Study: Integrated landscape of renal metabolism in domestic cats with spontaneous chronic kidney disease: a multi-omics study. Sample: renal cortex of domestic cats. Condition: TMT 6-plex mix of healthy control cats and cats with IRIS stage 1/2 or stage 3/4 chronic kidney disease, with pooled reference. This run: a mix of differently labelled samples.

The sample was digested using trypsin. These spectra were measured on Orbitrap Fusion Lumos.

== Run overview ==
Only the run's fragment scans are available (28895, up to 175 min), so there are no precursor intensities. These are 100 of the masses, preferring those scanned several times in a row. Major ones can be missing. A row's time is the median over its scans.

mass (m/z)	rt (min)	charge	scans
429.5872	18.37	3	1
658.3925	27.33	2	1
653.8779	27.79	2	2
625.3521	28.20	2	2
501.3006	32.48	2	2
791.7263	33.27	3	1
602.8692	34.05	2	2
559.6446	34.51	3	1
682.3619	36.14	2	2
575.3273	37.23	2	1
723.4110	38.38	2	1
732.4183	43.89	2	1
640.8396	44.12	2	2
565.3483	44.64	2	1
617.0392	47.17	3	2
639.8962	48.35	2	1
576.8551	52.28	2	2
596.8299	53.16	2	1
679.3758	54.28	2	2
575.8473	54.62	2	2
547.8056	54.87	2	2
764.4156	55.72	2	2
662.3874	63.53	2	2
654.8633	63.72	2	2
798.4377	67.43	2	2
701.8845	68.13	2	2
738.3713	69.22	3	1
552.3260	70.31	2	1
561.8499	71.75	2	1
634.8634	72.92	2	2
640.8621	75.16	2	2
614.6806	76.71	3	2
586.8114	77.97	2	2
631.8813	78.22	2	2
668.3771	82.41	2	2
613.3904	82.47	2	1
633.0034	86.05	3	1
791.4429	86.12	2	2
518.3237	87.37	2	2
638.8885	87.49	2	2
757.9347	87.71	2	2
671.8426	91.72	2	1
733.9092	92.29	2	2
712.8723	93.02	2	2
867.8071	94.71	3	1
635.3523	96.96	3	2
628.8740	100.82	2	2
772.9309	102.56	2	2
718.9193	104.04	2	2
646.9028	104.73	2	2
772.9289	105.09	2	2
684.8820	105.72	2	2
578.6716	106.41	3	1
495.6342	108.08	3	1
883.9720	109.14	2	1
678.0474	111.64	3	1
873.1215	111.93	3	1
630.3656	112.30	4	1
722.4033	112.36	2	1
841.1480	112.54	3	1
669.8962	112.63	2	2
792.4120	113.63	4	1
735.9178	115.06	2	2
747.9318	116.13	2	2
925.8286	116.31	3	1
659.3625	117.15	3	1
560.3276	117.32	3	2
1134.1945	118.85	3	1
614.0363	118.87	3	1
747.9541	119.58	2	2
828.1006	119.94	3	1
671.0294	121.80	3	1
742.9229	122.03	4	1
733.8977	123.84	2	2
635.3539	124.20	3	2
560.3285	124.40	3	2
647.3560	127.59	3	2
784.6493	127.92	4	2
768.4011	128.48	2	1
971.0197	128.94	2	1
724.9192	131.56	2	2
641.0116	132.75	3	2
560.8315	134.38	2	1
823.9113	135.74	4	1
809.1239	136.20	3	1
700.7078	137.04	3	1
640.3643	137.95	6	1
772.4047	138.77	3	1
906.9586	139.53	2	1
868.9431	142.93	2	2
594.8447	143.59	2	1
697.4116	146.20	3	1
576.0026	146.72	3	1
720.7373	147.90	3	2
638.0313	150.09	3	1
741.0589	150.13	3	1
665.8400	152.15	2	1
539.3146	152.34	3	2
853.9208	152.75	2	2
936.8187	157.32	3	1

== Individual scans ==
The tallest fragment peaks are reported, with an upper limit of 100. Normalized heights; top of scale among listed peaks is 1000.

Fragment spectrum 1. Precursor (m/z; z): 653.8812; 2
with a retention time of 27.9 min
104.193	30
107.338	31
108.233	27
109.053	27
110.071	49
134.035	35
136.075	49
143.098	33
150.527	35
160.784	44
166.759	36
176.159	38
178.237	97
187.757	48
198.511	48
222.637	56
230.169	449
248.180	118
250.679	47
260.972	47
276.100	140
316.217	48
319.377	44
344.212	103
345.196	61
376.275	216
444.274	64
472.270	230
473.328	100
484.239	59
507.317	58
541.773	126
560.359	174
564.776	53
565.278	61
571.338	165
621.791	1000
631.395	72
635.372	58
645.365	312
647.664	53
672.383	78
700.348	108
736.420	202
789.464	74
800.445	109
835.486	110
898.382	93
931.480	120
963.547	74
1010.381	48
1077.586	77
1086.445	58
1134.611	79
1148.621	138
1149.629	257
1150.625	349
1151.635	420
Peaks accounted for: 230.169 (cleaved tag), 645.365 (precursor-NH3²⁺), 472.270 (b2), 376.275 (y1), 736.420 (y4), 571.338 (b3), 931.480 (b6), 835.486 (y5), 800.445 (b5), 344.212 (b1), 672.383 (b4), 963.547 (y6), 444.274 (a2), 635.372 (y3), 507.317 (y2), 316.217 (a1)
Top candidate: (tmt)-NQVTQMK(tmt) - 99%

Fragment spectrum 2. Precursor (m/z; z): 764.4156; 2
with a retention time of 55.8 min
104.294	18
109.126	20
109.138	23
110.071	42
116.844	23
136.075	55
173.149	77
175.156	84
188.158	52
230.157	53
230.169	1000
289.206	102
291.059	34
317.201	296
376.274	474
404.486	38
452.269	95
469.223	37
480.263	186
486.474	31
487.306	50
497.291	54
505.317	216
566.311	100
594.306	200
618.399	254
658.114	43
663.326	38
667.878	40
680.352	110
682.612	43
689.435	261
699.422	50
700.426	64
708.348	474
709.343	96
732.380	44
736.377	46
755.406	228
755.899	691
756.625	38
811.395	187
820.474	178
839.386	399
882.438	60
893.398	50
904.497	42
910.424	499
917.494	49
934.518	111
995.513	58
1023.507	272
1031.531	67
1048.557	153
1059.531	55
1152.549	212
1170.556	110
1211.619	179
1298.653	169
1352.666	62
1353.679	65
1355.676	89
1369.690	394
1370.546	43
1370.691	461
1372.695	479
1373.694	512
Peaks accounted for: 230.169 (cleaved tag), 755.899 (precursor-NH3²⁺), 910.424 (b6), 708.348 (b4), 376.274 (y1), 839.386 (b5), 317.201 (b1), 1023.507 (b7), 689.435 (y4), 618.399 (y3), 755.406 (precursor-H2O²⁺), 505.317 (y2), 1152.549 (b8), 594.306 (b3), 811.395 (a5), 480.263 (b2), 1211.619 (y8), 820.474 (y5), 1048.557 (y7), 934.518 (y6), 680.352 (a4), 289.206 (a1), 566.311 (a3), 709.343 (b4 13C), 452.269 (a2), 1031.531 (y7-NH3), 882.438 (a6), 995.513 (a7), 136.075 (imm Y), 893.398 (b6-NH3), 487.306 (y2-H2O), 917.494 (y6-NH3)
Top candidate: (tmt)-SYNNMALEK(tmt) - 99%

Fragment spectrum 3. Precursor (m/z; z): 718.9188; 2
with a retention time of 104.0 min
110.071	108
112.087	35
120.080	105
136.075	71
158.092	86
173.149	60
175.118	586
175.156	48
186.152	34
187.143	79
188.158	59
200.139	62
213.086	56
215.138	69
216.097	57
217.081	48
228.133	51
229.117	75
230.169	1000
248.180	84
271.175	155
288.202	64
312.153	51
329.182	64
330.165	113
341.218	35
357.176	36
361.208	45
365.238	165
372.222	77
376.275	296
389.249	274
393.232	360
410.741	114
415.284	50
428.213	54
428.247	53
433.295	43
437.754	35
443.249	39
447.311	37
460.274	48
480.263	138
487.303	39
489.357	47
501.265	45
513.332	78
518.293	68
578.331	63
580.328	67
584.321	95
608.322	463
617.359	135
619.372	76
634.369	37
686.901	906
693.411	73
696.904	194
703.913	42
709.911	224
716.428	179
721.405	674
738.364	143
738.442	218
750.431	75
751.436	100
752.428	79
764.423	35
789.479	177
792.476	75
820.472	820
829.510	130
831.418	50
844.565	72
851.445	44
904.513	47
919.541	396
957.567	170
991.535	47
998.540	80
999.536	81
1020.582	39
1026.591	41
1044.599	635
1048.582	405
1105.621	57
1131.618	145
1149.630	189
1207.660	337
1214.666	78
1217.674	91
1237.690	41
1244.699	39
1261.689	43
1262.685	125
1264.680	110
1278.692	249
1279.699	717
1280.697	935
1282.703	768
Peaks accounted for: 230.169 (cleaved tag), 820.472 (b5), 721.405 (b4), 1044.599 (y9), 175.118 (y1), 608.322 (b3), 1048.582 (b7), 919.541 (b6), 393.232 (b1), 389.249 (y3), 709.911 (precursor-H2O²⁺), 1149.630 (b8), 716.428 (y6), 957.567 (y8), 365.238 (a1), 271.175 (y2-NH3), 1131.618 (b8-H2O), 480.263 (b2), 617.359 (y5), 829.510 (y7), 330.165 (VET internal), 158.092 (y1-NH3), 187.143 (TI-CO internal), 372.222 (y3-NH3), 792.476 (a5), 229.117 (VE internal), 693.411 (a4), 136.075 (imm Y), 215.138 (TI internal), 518.293 (y4), 580.328 (a3), 288.202 (y2), 329.182 (SQL internal), 216.097 (SQ internal), 428.247 (SQLV internal), 312.153 (VET-H2O internal), 501.265 (y4-NH3), 1026.591 (y9-H2O), 1244.699 (b9-H2O), 443.249 (VETI internal), 1020.582 (a7), 341.218 (QLV internal), 112.087 (imm R-NH3)
Top candidate: (tmt)-YSQLVVETIR - 99%

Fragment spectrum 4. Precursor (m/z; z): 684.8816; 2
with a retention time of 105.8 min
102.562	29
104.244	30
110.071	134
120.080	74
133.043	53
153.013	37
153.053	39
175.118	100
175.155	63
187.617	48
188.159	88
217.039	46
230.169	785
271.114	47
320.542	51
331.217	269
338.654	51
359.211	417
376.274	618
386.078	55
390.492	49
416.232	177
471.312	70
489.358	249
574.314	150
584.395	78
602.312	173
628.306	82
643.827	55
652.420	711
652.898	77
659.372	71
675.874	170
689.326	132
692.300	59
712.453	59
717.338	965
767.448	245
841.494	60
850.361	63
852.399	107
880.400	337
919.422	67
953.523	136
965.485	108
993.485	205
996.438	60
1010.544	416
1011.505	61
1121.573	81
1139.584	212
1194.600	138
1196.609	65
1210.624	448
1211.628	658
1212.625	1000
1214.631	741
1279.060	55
Peaks accounted for: 717.338 (b4), 230.169 (cleaved tag), 652.420 (y3), 376.274 (y1), 359.211 (b1), 1010.544 (y6), 880.400 (b5), 331.217 (a1), 489.358 (y2), 767.448 (y4), 993.485 (b6), 416.232 (b2), 602.312 (b3), 675.874 (precursor-H2O²⁺), 574.314 (a3), 953.523 (y5), 965.485 (a6), 852.399 (a5)
Top candidate: (tmt)-EGWDYLK(tmt) - 99%

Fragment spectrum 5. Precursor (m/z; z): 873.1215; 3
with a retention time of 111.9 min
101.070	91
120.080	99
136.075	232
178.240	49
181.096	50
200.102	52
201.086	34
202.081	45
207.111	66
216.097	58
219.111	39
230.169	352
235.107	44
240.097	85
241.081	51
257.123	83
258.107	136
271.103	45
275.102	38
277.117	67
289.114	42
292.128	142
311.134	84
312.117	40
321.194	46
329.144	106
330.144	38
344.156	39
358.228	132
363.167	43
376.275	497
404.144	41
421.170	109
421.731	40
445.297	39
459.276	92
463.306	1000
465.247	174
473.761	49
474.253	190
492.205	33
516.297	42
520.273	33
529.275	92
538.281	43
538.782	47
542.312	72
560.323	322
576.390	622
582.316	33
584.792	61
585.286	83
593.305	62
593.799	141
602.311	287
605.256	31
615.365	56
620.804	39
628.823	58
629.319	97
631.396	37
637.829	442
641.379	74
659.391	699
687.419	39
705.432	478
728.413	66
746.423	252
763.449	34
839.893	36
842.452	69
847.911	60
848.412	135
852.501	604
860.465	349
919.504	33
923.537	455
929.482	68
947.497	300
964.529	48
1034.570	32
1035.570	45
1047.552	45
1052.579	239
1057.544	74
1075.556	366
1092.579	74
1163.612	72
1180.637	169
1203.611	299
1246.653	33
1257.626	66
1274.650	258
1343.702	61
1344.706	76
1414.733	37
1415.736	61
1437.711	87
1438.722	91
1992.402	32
Peaks accounted for: 463.306 (y2), 659.391 (b4), 576.390 (y3), 852.501 (y5), 376.275 (y1), 705.432 (y4), 923.537 (y6), 1075.556 (b8), 230.169 (cleaved tag), 860.465 (b6), 560.323 (b3), 947.497 (b7), 1203.611 (b9), 1274.650 (b10), 746.423 (b5), 1052.579 (y7), 136.075 (imm Y), 1180.637 (y8), 292.128 (YQ internal), 258.107 (QE internal), 358.228 (b1), 421.170 (YQE internal), 329.144 (QEA internal), 120.080 (imm F), 459.276 (b2), 101.070 (imm Q), 1438.722 (b11 13C), 1437.711 (b11), 240.097 (QE-H2O internal), 311.134 (QEA-H2O internal), 257.123 (QQ internal), 1344.706 (y9 13C), 1057.544 (b8-H2O), 641.379 (b4-H2O), 542.312 (b3-H2O), 1163.612 (y8-NH3), 842.452 (b6-H2O), 929.482 (b7-H2O), 277.117 (FE internal), 207.111 (AY-CO internal), 728.413 (b5-H2O), 1257.626 (b10-NH3), 1343.702 (y9), 1415.736 (y10 13C), 216.097 (SQ internal), 200.102 (QA internal), 1047.552 (a8), 202.081 (SN internal), 271.103 (SNS-H2O internal), 235.107 (AY internal), 363.167 (QAY internal), 289.114 (SNS internal), 687.419 (y4-H2O), 344.156 (SQQ internal), 445.297 (y2-H2O), 219.111 (AF internal), 330.144 (NSQ internal), 1414.733 (y10), 631.396 (a4), 201.086 (EA internal), 492.205 (AYQE internal), 919.504 (a7), 1246.653 (a10), 1034.570 (y7-H2O)
Top candidate: (tmt)-QTTVSNSQQAYQEAFEISK(tmt) - 99%

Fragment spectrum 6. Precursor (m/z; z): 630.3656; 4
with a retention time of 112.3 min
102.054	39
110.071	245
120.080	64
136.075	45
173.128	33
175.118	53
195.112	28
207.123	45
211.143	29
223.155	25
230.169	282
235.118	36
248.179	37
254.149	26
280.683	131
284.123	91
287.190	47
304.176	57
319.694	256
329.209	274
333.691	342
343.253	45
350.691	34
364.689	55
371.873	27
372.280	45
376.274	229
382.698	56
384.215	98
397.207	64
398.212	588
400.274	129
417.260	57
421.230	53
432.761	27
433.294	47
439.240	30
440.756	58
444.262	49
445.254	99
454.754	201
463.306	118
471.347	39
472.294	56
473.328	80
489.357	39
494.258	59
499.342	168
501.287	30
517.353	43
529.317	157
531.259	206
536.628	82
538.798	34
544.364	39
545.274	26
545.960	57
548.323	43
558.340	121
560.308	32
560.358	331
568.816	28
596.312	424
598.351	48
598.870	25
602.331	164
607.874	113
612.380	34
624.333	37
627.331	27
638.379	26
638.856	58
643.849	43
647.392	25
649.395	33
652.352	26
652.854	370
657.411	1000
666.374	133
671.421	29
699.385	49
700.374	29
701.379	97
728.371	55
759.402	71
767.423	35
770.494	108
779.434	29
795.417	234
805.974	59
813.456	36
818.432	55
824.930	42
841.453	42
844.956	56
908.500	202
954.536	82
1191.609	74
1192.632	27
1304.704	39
Peaks accounted for: 657.411 (y4), 398.212 (b5²⁺), 596.312 (b9²⁺), 652.854 (b10²⁺), 333.691 (b4²⁺), 560.358 (y3), 230.169 (cleaved tag), 329.209 (y4²⁺), 110.071 (imm H), 795.417 (b5), 376.274 (y1), 908.500 (b6), 454.754 (b6²⁺), 529.317 (b3), 666.374 (b4), 280.683 (y3²⁺), 558.340 (PPHLI internal), 463.306 (y2), 607.874 (y9²⁺), 770.494 (y5), 445.254 (LPPH internal), 701.379 (b11²⁺), 284.123 (PAD internal), 1191.609 (b9), 397.207 (LPAD internal), 494.258 (PADLP internal), 805.974 (y13²⁺), 545.960 (b13³⁺), 472.294 (b2), 818.432 (b13²⁺), 207.123 (PH-CO internal), 343.253 (b1), 643.849 (b10-H2O²⁺), 1304.704 (b10), 102.054 (imm E), 235.118 (PH internal), 767.423 (a5), 538.798 (b8²⁺), 211.143 (LP internal), 195.112 (PP internal), 1192.632 (b9 13C), 638.379 (a4), 598.870 (y9-H2O²⁺), 223.155 (y2-H2O²⁺)
Top candidate: (tmt)-LEGHELPADLPPHLIPPSK(tmt) - 99%

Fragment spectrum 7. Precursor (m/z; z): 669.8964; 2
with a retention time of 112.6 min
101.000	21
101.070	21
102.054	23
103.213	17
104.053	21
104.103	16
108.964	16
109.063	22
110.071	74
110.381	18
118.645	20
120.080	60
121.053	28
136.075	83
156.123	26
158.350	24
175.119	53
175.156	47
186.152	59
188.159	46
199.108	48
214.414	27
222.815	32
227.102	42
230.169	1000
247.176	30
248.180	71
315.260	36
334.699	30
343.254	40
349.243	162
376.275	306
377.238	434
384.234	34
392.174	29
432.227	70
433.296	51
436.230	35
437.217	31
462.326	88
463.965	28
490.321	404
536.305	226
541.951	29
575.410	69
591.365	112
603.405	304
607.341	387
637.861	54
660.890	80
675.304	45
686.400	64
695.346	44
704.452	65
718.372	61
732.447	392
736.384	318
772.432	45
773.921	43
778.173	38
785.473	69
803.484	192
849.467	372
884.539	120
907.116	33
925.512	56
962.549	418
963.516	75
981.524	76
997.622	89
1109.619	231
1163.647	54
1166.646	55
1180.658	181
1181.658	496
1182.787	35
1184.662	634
Peaks accounted for: 230.169 (cleaved tag), 377.238 (b1), 962.549 (y6), 490.321 (b2), 732.447 (b4), 607.341 (y3), 849.467 (y5), 736.384 (y4), 376.275 (y1), 603.405 (b3), 536.305 (y2), 803.484 (b5), 349.243 (a1), 462.326 (a2), 660.890 (precursor-H2O²⁺), 963.516 (b6), 575.410 (a3), 785.473 (b5-H2O), 704.452 (a4), 718.372 (y4-H2O), 120.080 (imm F), 102.054 (imm E)
Top candidate: (tmt)-FLLEAC(cam)K(tmt) - 95% or (tmt)-FLIEAC(cam)K(tmt) - 5%
These differ only by I and L, which have the same mass.

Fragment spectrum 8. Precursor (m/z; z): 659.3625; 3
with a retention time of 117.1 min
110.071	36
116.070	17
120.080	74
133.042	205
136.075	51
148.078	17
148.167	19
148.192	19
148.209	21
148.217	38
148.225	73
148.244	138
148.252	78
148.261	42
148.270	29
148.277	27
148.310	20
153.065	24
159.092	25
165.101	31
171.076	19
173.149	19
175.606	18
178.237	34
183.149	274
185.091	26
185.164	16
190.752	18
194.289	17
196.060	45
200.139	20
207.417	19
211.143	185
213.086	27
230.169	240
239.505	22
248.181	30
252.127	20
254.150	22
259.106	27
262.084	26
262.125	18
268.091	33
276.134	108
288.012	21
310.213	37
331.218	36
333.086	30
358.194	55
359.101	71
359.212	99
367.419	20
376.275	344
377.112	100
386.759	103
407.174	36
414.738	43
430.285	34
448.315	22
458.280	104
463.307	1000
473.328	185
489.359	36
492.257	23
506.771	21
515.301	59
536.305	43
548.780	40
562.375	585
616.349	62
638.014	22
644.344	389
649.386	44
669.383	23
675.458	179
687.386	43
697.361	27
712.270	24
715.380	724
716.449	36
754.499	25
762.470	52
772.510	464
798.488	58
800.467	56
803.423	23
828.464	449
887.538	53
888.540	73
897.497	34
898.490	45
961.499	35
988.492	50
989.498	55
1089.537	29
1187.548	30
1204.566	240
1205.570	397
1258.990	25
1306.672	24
Peaks accounted for: 463.307 (y2), 715.380 (b5), 562.375 (y3), 772.510 (y5), 828.464 (b6), 644.344 (b4), 376.275 (y1), 183.149 (PL-CO internal), 230.169 (cleaved tag), 1204.566 (b9), 133.042 (imm C(cam)), 211.143 (PL internal), 675.458 (y4), 458.280 (b2), 386.759 (y5²⁺), 377.112 (C(cam)TD internal), 359.212 (b1), 359.101 (C(cam)TD-H2O internal), 616.349 (a4), 515.301 (b3), 800.467 (a6), 989.498 (b7 13C), 887.538 (y6), 988.492 (b7), 687.386 (a5), 310.213 (PLV internal), 331.218 (a1), 430.285 (a2), 1089.537 (b8), 213.086 (DP internal), 185.091 (DP-CO internal), 262.084 (C(cam)T internal), 754.499 (y5-H2O)
Top candidate: (tmt)-EVGEALC(cam)TDPLVSK(tmt) - 99%

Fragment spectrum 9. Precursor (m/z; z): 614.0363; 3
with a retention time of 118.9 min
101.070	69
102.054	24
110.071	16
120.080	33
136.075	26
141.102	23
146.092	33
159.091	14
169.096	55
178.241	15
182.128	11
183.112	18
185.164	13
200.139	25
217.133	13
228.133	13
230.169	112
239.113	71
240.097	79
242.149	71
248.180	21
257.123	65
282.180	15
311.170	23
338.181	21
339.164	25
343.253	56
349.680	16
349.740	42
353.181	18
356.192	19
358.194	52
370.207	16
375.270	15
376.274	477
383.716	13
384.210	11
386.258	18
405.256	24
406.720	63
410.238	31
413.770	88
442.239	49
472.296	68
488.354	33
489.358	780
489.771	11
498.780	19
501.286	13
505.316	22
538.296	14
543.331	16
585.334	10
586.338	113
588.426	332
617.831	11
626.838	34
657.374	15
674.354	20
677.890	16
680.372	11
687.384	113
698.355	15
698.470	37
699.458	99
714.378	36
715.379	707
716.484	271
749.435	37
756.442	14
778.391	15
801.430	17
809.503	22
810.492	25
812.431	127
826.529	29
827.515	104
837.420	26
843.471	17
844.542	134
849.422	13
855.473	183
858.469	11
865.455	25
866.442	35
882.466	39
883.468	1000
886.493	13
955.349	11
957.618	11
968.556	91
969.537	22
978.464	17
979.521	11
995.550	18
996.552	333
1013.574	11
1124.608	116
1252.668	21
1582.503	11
Peaks accounted for: 883.468 (b6), 489.358 (y2), 715.379 (b4), 376.274 (y1), 996.552 (b7), 588.426 (y3), 716.484 (y4), 855.473 (a6), 844.542 (y5), 812.431 (b5), 1124.608 (b8), 586.338 (b3), 687.384 (a4), 230.169 (cleaved tag), 827.515 (y5-NH3), 699.458 (y4-NH3), 968.556 (a7), 242.149 (IQ internal), 101.070 (imm Q), 472.296 (b2), 257.123 (QQ internal), 343.253 (b1), 169.096 (PA internal), 698.470 (y4-H2O), 866.442 (b6-NH3), 410.238 (PAIQ internal), 200.139 (QV-CO internal), 865.455 (b6-H2O), 102.054 (imm E), 141.102 (PA-CO internal), 1252.668 (b9), 356.192 (QQV internal), 370.207 (IQQ internal), 282.180 (PAI internal), 698.355 (b4-NH3), 538.296 (PAIQQ internal), 228.133 (QV internal), 957.618 (y6), 979.521 (b7-NH3)
Top candidate: (tmt)-LENEPAIQQVLK(tmt) - 99%

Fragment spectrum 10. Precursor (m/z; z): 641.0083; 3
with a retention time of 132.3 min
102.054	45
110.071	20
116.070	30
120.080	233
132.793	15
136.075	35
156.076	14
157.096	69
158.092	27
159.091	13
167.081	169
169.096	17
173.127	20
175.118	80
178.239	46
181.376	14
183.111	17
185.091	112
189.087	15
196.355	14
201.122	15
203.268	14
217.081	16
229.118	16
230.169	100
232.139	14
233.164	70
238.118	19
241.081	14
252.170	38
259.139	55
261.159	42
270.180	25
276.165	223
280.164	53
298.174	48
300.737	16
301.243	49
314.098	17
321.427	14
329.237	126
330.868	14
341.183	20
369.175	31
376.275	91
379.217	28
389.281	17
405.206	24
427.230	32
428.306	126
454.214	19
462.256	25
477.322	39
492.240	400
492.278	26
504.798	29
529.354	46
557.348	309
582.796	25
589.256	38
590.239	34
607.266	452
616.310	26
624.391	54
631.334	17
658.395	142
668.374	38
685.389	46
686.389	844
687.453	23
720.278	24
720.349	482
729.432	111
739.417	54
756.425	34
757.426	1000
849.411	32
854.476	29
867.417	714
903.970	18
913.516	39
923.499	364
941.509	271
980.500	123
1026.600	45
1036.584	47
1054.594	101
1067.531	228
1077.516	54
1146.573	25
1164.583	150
Peaks accounted for: 757.426 (b5), 686.389 (b4), 867.417 (y7), 720.349 (y6), 607.266 (y5), 492.240 (y4), 923.499 (b7-H2O), 557.348 (b3), 941.509 (b7), 120.080 (imm F), 1067.531 (y9), 276.165 (y2), 167.081 (PS-H2O internal), 1164.583 (y10), 658.395 (a4), 329.237 (b1), 428.306 (b2), 980.500 (y8), 185.091 (PS internal), 729.432 (a5), 1054.594 (b8), 230.169 (cleaved tag), 175.118 (y1), 233.164 (IF-CO internal), 157.096 (PS-CO internal), 259.139 (y2-NH3), 739.417 (b5-H2O), 280.164 (PSI-H2O internal), 301.243 (a1), 298.174 (PSI internal), 1036.584 (b8-H2O), 529.354 (a3), 102.054 (imm E), 1026.600 (a8), 261.159 (IF internal), 913.516 (a7), 668.374 (b4-H2O), 589.256 (y5-H2O), 590.239 (y5-NH3), 849.411 (y7-H2O), 854.476 (b6), 158.092 (y1-NH3), 1146.573 (y10-H2O), 582.796 (y10²⁺), 405.206 (y3), 173.127 (SI-CO internal), 183.111 (SI-H2O internal), 169.096 (AP internal), 229.118 (VE internal), 217.081 (SE internal), 189.087 (SE-CO internal), 201.122 (SI internal)
Top candidate: (tmt)-VVEEAPSIFLDSETR - 99%

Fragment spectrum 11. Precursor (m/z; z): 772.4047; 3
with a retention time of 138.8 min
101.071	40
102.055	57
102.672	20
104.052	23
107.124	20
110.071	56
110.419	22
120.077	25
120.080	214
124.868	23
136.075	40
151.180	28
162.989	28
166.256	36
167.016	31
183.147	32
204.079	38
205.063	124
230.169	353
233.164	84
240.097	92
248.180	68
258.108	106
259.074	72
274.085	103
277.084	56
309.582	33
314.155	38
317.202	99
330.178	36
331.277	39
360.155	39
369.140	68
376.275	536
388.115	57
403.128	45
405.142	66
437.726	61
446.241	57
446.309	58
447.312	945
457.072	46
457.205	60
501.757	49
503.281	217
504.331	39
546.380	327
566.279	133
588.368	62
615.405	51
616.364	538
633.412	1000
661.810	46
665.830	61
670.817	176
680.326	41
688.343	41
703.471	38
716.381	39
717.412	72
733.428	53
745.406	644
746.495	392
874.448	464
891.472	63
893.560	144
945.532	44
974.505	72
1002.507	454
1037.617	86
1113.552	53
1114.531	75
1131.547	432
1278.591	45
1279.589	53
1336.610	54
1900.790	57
Peaks accounted for: 633.412 (y4), 447.312 (y2), 745.406 (b4), 616.364 (b3), 376.275 (y1), 874.448 (b5), 1002.507 (b6), 1131.547 (b7), 746.495 (y5), 230.169 (cleaved tag), 546.380 (y3), 503.281 (b2), 120.080 (imm F), 893.560 (y6), 205.063 (M(ox)G internal), 258.108 (EQ internal), 317.202 (b1), 240.097 (EQ-H2O internal), 1037.617 (y8), 1114.531 (b7-NH3), 717.412 (a4), 974.505 (a6), 259.074 (EM(ox)-H2O internal), 405.142 (QEM(ox) internal), 588.368 (a3), 102.055 (imm E), 277.084 (EM(ox) internal), 1279.589 (b8 13C), 615.405 (y4-H2O), 1278.591 (b8), 101.071 (imm Q), 104.052 (imm M)
Top candidate: (tmt)-SWIEEQEM(ox)GSFLSVAK(tmt) - 99%

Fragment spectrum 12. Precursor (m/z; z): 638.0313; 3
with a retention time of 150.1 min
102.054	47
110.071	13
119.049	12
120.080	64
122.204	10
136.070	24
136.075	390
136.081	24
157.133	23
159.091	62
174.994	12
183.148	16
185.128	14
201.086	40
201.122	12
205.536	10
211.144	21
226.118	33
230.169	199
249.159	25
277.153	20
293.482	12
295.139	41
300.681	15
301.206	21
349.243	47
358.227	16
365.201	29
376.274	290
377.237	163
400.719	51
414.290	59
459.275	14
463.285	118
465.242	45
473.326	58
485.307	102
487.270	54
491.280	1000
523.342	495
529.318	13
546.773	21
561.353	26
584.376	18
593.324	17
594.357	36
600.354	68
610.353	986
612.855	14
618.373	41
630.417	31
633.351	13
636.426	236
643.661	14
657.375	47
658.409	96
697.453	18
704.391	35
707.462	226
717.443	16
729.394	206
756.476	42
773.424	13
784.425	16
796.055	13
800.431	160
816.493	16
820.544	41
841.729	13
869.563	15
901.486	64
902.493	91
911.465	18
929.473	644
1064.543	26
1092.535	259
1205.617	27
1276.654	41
Peaks accounted for: 929.473 (b6), 523.342 (y2), 136.075 (imm Y), 376.274 (y1), 1092.535 (b7), 636.426 (y3), 707.462 (y4), 729.394 (b4), 230.169 (cleaved tag), 800.431 (b5), 600.354 (b3), 120.080 (imm F), 901.486 (a6), 487.270 (b2), 102.054 (imm E), 820.544 (y5), 1276.654 (b9), 201.086 (EA internal), 1205.617 (b8), 1064.543 (a7), 249.159 (YL-CO internal), 157.133 (LA-CO internal), 277.153 (YL internal), 911.465 (b6-H2O), 358.227 (b1), 185.128 (LA internal), 459.275 (a2)
Top candidate: (tmt)-QELEAEYLAIFK(tmt) - 99%

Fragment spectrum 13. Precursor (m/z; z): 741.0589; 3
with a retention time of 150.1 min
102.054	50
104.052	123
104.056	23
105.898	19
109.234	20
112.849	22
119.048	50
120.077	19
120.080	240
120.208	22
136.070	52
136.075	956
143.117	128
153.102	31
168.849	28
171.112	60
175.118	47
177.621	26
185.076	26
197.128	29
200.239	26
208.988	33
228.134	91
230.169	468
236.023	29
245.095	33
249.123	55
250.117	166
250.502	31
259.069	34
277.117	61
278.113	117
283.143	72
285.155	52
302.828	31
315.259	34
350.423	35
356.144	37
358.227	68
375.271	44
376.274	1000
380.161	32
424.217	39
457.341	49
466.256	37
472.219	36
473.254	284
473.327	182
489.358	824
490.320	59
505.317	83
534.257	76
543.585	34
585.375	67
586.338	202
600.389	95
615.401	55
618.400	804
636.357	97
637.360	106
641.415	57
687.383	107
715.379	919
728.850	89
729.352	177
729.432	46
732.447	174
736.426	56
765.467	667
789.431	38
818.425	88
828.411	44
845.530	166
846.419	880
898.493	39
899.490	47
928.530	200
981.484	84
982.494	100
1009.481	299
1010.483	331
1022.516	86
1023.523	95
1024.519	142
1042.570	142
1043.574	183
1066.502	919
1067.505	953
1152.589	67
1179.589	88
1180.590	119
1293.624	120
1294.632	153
Peaks accounted for: 376.274 (y1), 136.075 (imm Y), 1067.505 (b7 13C), 1066.502 (b7), 715.379 (b4), 846.419 (b5), 489.358 (y2), 618.400 (y3), 765.467 (y4), 230.169 (cleaved tag), 1010.483 (b6 13C), 1009.481 (b6), 473.254 (b2), 120.080 (imm F), 586.338 (b3), 928.530 (y5), 1043.574 (y6 13C), 250.117 (NY-CO internal), 1294.632 (b9 13C), 1042.570 (y6), 143.117 (GI-CO internal), 104.052 (imm M), 1293.624 (b9), 1180.590 (b8 13C), 278.113 (NY internal), 687.383 (a4), 982.494 (a6 13C), 600.389 (y3-H2O), 228.134 (IN internal), 1179.589 (b8), 818.425 (a5), 981.484 (a6), 358.227 (b1), 277.117 (FE internal), 171.112 (GI internal), 249.123 (FE-CO internal), 285.155 (GIN internal), 102.054 (imm E), 828.411 (b5-H2O)
Top candidate: (tmt)-QDLEMYGINYFEIK(tmt) - 99%

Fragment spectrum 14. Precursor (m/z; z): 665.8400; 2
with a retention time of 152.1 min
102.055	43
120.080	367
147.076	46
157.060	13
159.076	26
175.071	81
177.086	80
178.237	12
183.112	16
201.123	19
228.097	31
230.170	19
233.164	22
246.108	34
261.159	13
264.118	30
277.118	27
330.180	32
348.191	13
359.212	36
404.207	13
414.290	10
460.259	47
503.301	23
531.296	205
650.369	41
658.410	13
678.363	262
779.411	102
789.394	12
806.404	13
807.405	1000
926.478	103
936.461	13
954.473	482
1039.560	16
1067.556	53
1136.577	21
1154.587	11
Peaks accounted for: 807.405 (b5), 954.473 (b6), 120.080 (imm F), 678.363 (b4), 531.296 (b3), 926.478 (a6), 779.411 (a5), 175.071 (SS internal), 177.086 (y2), 1067.556 (b7), 460.259 (b2), 147.076 (SS-CO internal), 102.055 (imm E), 650.369 (a4), 359.212 (b1), 246.108 (y3-H2O), 330.180 (FLS-H2O internal), 264.118 (y3), 277.118 (FE internal), 159.076 (y2-H2O), 503.301 (a3), 233.164 (FL-CO internal), 1136.577 (b8-H2O), 201.123 (LS internal), 230.170 (cleaved tag), 1039.560 (a7), 183.112 (LS-H2O internal), 936.461 (b6-H2O), 261.159 (FL internal), 348.191 (FLS internal), 157.060 (SS-H2O internal), 789.394 (b5-H2O), 1154.587 (b8)
Top candidate: (tmt)-ETAFEFLSSA - 99%

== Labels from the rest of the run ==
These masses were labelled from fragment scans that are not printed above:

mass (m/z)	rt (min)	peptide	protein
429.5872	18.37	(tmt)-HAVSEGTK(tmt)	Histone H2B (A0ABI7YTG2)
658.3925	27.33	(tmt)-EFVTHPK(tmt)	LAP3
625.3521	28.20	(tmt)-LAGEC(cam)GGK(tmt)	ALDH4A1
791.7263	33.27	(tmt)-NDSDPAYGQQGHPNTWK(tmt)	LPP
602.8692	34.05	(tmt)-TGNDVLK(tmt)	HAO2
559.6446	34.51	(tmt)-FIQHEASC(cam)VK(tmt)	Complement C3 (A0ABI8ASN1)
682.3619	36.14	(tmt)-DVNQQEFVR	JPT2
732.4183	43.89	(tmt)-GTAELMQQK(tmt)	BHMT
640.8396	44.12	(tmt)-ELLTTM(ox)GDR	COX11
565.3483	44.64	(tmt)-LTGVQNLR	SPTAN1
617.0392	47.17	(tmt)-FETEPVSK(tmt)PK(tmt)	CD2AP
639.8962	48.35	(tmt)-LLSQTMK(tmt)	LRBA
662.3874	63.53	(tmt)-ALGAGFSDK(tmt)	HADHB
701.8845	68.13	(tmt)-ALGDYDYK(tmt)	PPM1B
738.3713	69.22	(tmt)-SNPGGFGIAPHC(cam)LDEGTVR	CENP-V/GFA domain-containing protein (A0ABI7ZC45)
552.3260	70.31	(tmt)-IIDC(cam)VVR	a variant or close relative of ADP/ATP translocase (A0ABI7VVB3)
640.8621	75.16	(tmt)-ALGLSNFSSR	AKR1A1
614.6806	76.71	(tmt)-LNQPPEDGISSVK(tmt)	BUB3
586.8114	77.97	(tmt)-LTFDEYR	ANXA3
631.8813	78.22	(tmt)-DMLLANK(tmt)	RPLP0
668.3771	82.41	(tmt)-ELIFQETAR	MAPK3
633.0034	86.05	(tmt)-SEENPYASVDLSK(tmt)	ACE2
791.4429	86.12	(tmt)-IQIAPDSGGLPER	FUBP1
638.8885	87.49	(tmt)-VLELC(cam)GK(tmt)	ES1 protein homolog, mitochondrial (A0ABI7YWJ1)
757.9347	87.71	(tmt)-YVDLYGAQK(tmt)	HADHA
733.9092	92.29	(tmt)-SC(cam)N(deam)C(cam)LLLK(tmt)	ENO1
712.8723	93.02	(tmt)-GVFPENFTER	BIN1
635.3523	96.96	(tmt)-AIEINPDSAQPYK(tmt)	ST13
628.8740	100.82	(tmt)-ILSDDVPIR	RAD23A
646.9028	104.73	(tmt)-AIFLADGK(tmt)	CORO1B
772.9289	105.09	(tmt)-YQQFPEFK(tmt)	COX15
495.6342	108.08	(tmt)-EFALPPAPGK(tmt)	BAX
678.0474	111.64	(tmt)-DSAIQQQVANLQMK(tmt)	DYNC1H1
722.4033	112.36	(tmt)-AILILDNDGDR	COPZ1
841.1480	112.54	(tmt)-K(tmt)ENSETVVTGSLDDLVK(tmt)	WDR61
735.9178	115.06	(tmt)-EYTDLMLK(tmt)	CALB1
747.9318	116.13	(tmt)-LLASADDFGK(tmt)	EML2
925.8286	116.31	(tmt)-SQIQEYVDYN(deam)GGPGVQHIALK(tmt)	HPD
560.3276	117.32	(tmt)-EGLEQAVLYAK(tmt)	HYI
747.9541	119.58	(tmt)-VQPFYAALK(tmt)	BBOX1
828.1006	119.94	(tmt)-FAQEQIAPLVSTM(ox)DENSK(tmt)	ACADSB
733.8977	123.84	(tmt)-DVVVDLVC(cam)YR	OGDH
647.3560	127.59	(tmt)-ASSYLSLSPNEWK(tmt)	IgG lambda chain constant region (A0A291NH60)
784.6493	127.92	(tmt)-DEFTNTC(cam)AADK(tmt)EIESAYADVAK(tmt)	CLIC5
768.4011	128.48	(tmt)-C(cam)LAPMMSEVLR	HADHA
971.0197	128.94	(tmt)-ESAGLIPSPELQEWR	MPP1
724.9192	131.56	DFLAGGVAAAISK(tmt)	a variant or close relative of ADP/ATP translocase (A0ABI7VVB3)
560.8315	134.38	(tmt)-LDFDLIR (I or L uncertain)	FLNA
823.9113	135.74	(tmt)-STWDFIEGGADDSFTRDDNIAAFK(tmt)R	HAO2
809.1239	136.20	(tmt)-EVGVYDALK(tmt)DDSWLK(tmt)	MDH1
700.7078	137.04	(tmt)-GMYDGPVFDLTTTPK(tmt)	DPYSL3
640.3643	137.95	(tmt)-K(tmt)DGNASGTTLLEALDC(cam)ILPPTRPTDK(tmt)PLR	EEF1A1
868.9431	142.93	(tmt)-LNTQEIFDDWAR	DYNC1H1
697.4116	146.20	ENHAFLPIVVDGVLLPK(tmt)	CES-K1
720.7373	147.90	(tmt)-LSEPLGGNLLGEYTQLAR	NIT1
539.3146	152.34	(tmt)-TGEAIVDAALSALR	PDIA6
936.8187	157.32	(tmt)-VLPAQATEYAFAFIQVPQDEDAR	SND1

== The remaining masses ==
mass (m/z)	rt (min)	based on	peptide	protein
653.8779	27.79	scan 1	(tmt)-NQVTQMK(tmt)	MTHFD1
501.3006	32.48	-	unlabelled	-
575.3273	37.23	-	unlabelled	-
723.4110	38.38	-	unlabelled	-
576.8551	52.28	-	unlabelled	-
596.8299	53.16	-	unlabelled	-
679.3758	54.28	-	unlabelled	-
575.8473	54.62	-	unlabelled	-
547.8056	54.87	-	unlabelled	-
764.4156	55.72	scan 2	(tmt)-SYNNMALEK(tmt)	SLC5A12
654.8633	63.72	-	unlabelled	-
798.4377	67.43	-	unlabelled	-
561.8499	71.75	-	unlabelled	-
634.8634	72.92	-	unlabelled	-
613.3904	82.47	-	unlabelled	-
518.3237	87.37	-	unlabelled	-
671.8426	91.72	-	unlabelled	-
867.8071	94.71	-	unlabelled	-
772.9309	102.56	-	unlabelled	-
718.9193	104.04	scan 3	(tmt)-YSQLVVETIR	H1-10
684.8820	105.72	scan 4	(tmt)-EGWDYLK(tmt)	MICOS complex subunit MIC13 (A0ABI7ZTI4)
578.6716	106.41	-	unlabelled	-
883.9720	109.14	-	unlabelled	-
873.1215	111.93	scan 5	(tmt)-QTTVSNSQQAYQEAFEISK(tmt)	YWHAB
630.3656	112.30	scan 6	(tmt)-LEGHELPADLPPHLIPPSK(tmt)	MAP4K2
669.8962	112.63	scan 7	(tmt)-FLLEAC(cam)K(tmt)	GLS
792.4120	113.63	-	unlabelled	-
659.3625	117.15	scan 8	(tmt)-EVGEALC(cam)TDPLVSK(tmt)	ALDH5A1
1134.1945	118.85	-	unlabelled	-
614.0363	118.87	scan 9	(tmt)-LENEPAIQQVLK(tmt)	ACOX2
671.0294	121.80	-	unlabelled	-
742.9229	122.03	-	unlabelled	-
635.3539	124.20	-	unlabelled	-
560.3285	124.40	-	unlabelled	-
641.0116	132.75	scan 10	(tmt)-VVEEAPSIFLDSETR	PCCA
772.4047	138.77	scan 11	(tmt)-SWIEEQEM(ox)GSFLSVAK(tmt)	LAP3
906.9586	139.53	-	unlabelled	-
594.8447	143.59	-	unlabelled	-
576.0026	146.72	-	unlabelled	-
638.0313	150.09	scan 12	(tmt)-QELEAEYLAIFK(tmt)	SNX6
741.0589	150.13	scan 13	(tmt)-QDLEMYGINYFEIK(tmt)	EZR
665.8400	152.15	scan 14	(tmt)-ETAFEFLSSA	MDH1
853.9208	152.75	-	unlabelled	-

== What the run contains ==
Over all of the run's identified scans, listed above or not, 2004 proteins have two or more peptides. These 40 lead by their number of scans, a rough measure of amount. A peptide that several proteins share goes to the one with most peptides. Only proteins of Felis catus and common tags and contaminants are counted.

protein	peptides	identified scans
Albumin (ALB, P49064)	71	174
Fatty acid synthase (FASN, A0ABI7YDG3)	95	135
Actin, cytoplasmic 1 (ACTB, A0ABI7WIJ4)	37	124
Spectrin alpha, non-erythrocytic 1 (SPTAN1, A0ABI8AFX9)	96	100
Talin 1 (TLN1, A0ABI7X3T2)	81	90
Spectrin beta chain (SPTBN1, A0ABI7VRP5)	82	87
60 kDa heat shock protein, mitochondrial (A0ABI7YC12)	40	86
Myosin-9 (MYH9, A0ABI7YXZ1)	76	85
Calponin-homology (CH) domain-containing protein (FLNA, A0ABI7VSR4)	73	80
Calponin-homology (CH) domain-containing protein (FLNB, A0ABI7YC43)	75	77
ATP synthase subunit beta (ATP5F1B, A0ABI7XJT4)	33	77
EGF-like domain-containing protein (LRP2, A0ABI8A380)	73	75
PDZ domain-containing protein (AHNAK, A0ABI8ARC1)	70	72
Collagen type XII alpha 1 chain (COL12A1, A0ABI7XGY5)	67	70
Sterol carrier protein 2 (SCP2, A0ABI7ZBT2)	33	66
Serotransferrin (TF, A0ABI7XZV6)	43	64
Plectin (PYGM, A0ABI7VTX6)	62	62
AAA+ ATPase domain-containing protein (DYNC1H1, A0ABI7XU61)	61	62
Actinin alpha 4 (ACTN4, A0ABI8AA22)	46	62
Sodium/potassium-transporting ATPase subunit alpha (ATP1A1, A0ABI8A2Q4)	41	61
ATP synthase subunit alpha (ATP5F1A, A0ABI7YD11)	34	58
Fructose-bisphosphate aldolase (ALDOB, A0ABI7WN22)	21	57
enoyl-CoA hydratase (HADHA, A0ABI7XMS2)	39	56
Heat shock protein 90 alpha family class A member 1 (HSP90AA1, A0ABI7XXT9)	34	55
phosphopyruvate hydratase (ENO1, A0ABI8AHC4)	30	52
Tubulin beta chain (TUBB, A0ABI8A0U8)	28	52
Clathrin heavy chain (CLTC, A0ABI7Z5T9)	50	51
Long-chain-fatty-acid--CoA ligase (ACSL5, A0ABI7W132)	31	50
pyruvate carboxylase (PC, A0ABI8ASF2)	43	49
Vimentin (VIM, A0ABI7YXG4)	38	49
Medium-chain specific acyl-CoA dehydrogenase, mitochondrial (ALDH1A3, A0ABI7Y1A1)	34	49
Apolipoprotein A-I (APOA1, A0ABI7YH13)	34	47
Heat shock protein family A (Hsp70) member 8 (HSPA8, A0ABI7YYV4)	35	46
Acetyl-CoA acyltransferase 2 (ACAA2, A0ABI7Y556)	26	46
Histidine kinase/HSP90-like ATPase domain-containing protein (HSP90B1, A0ABI7Y6V5)	36	44
Stress-70 protein, mitochondrial (HSPA9, A0ABI7Z9Y6)	35	44
Long-chain-fatty-acid--CoA ligase (ACSL1, A0ABI7X0L3)	35	44
Carboxylic ester hydrolase (CES-K1, Q766D7)	27	44
Aconitate hydratase, mitochondrial (ACO2, A0ABI8ADN6)	38	43
Phosphoglycerate kinase (PGK1, A0ABI7VS79)	27	43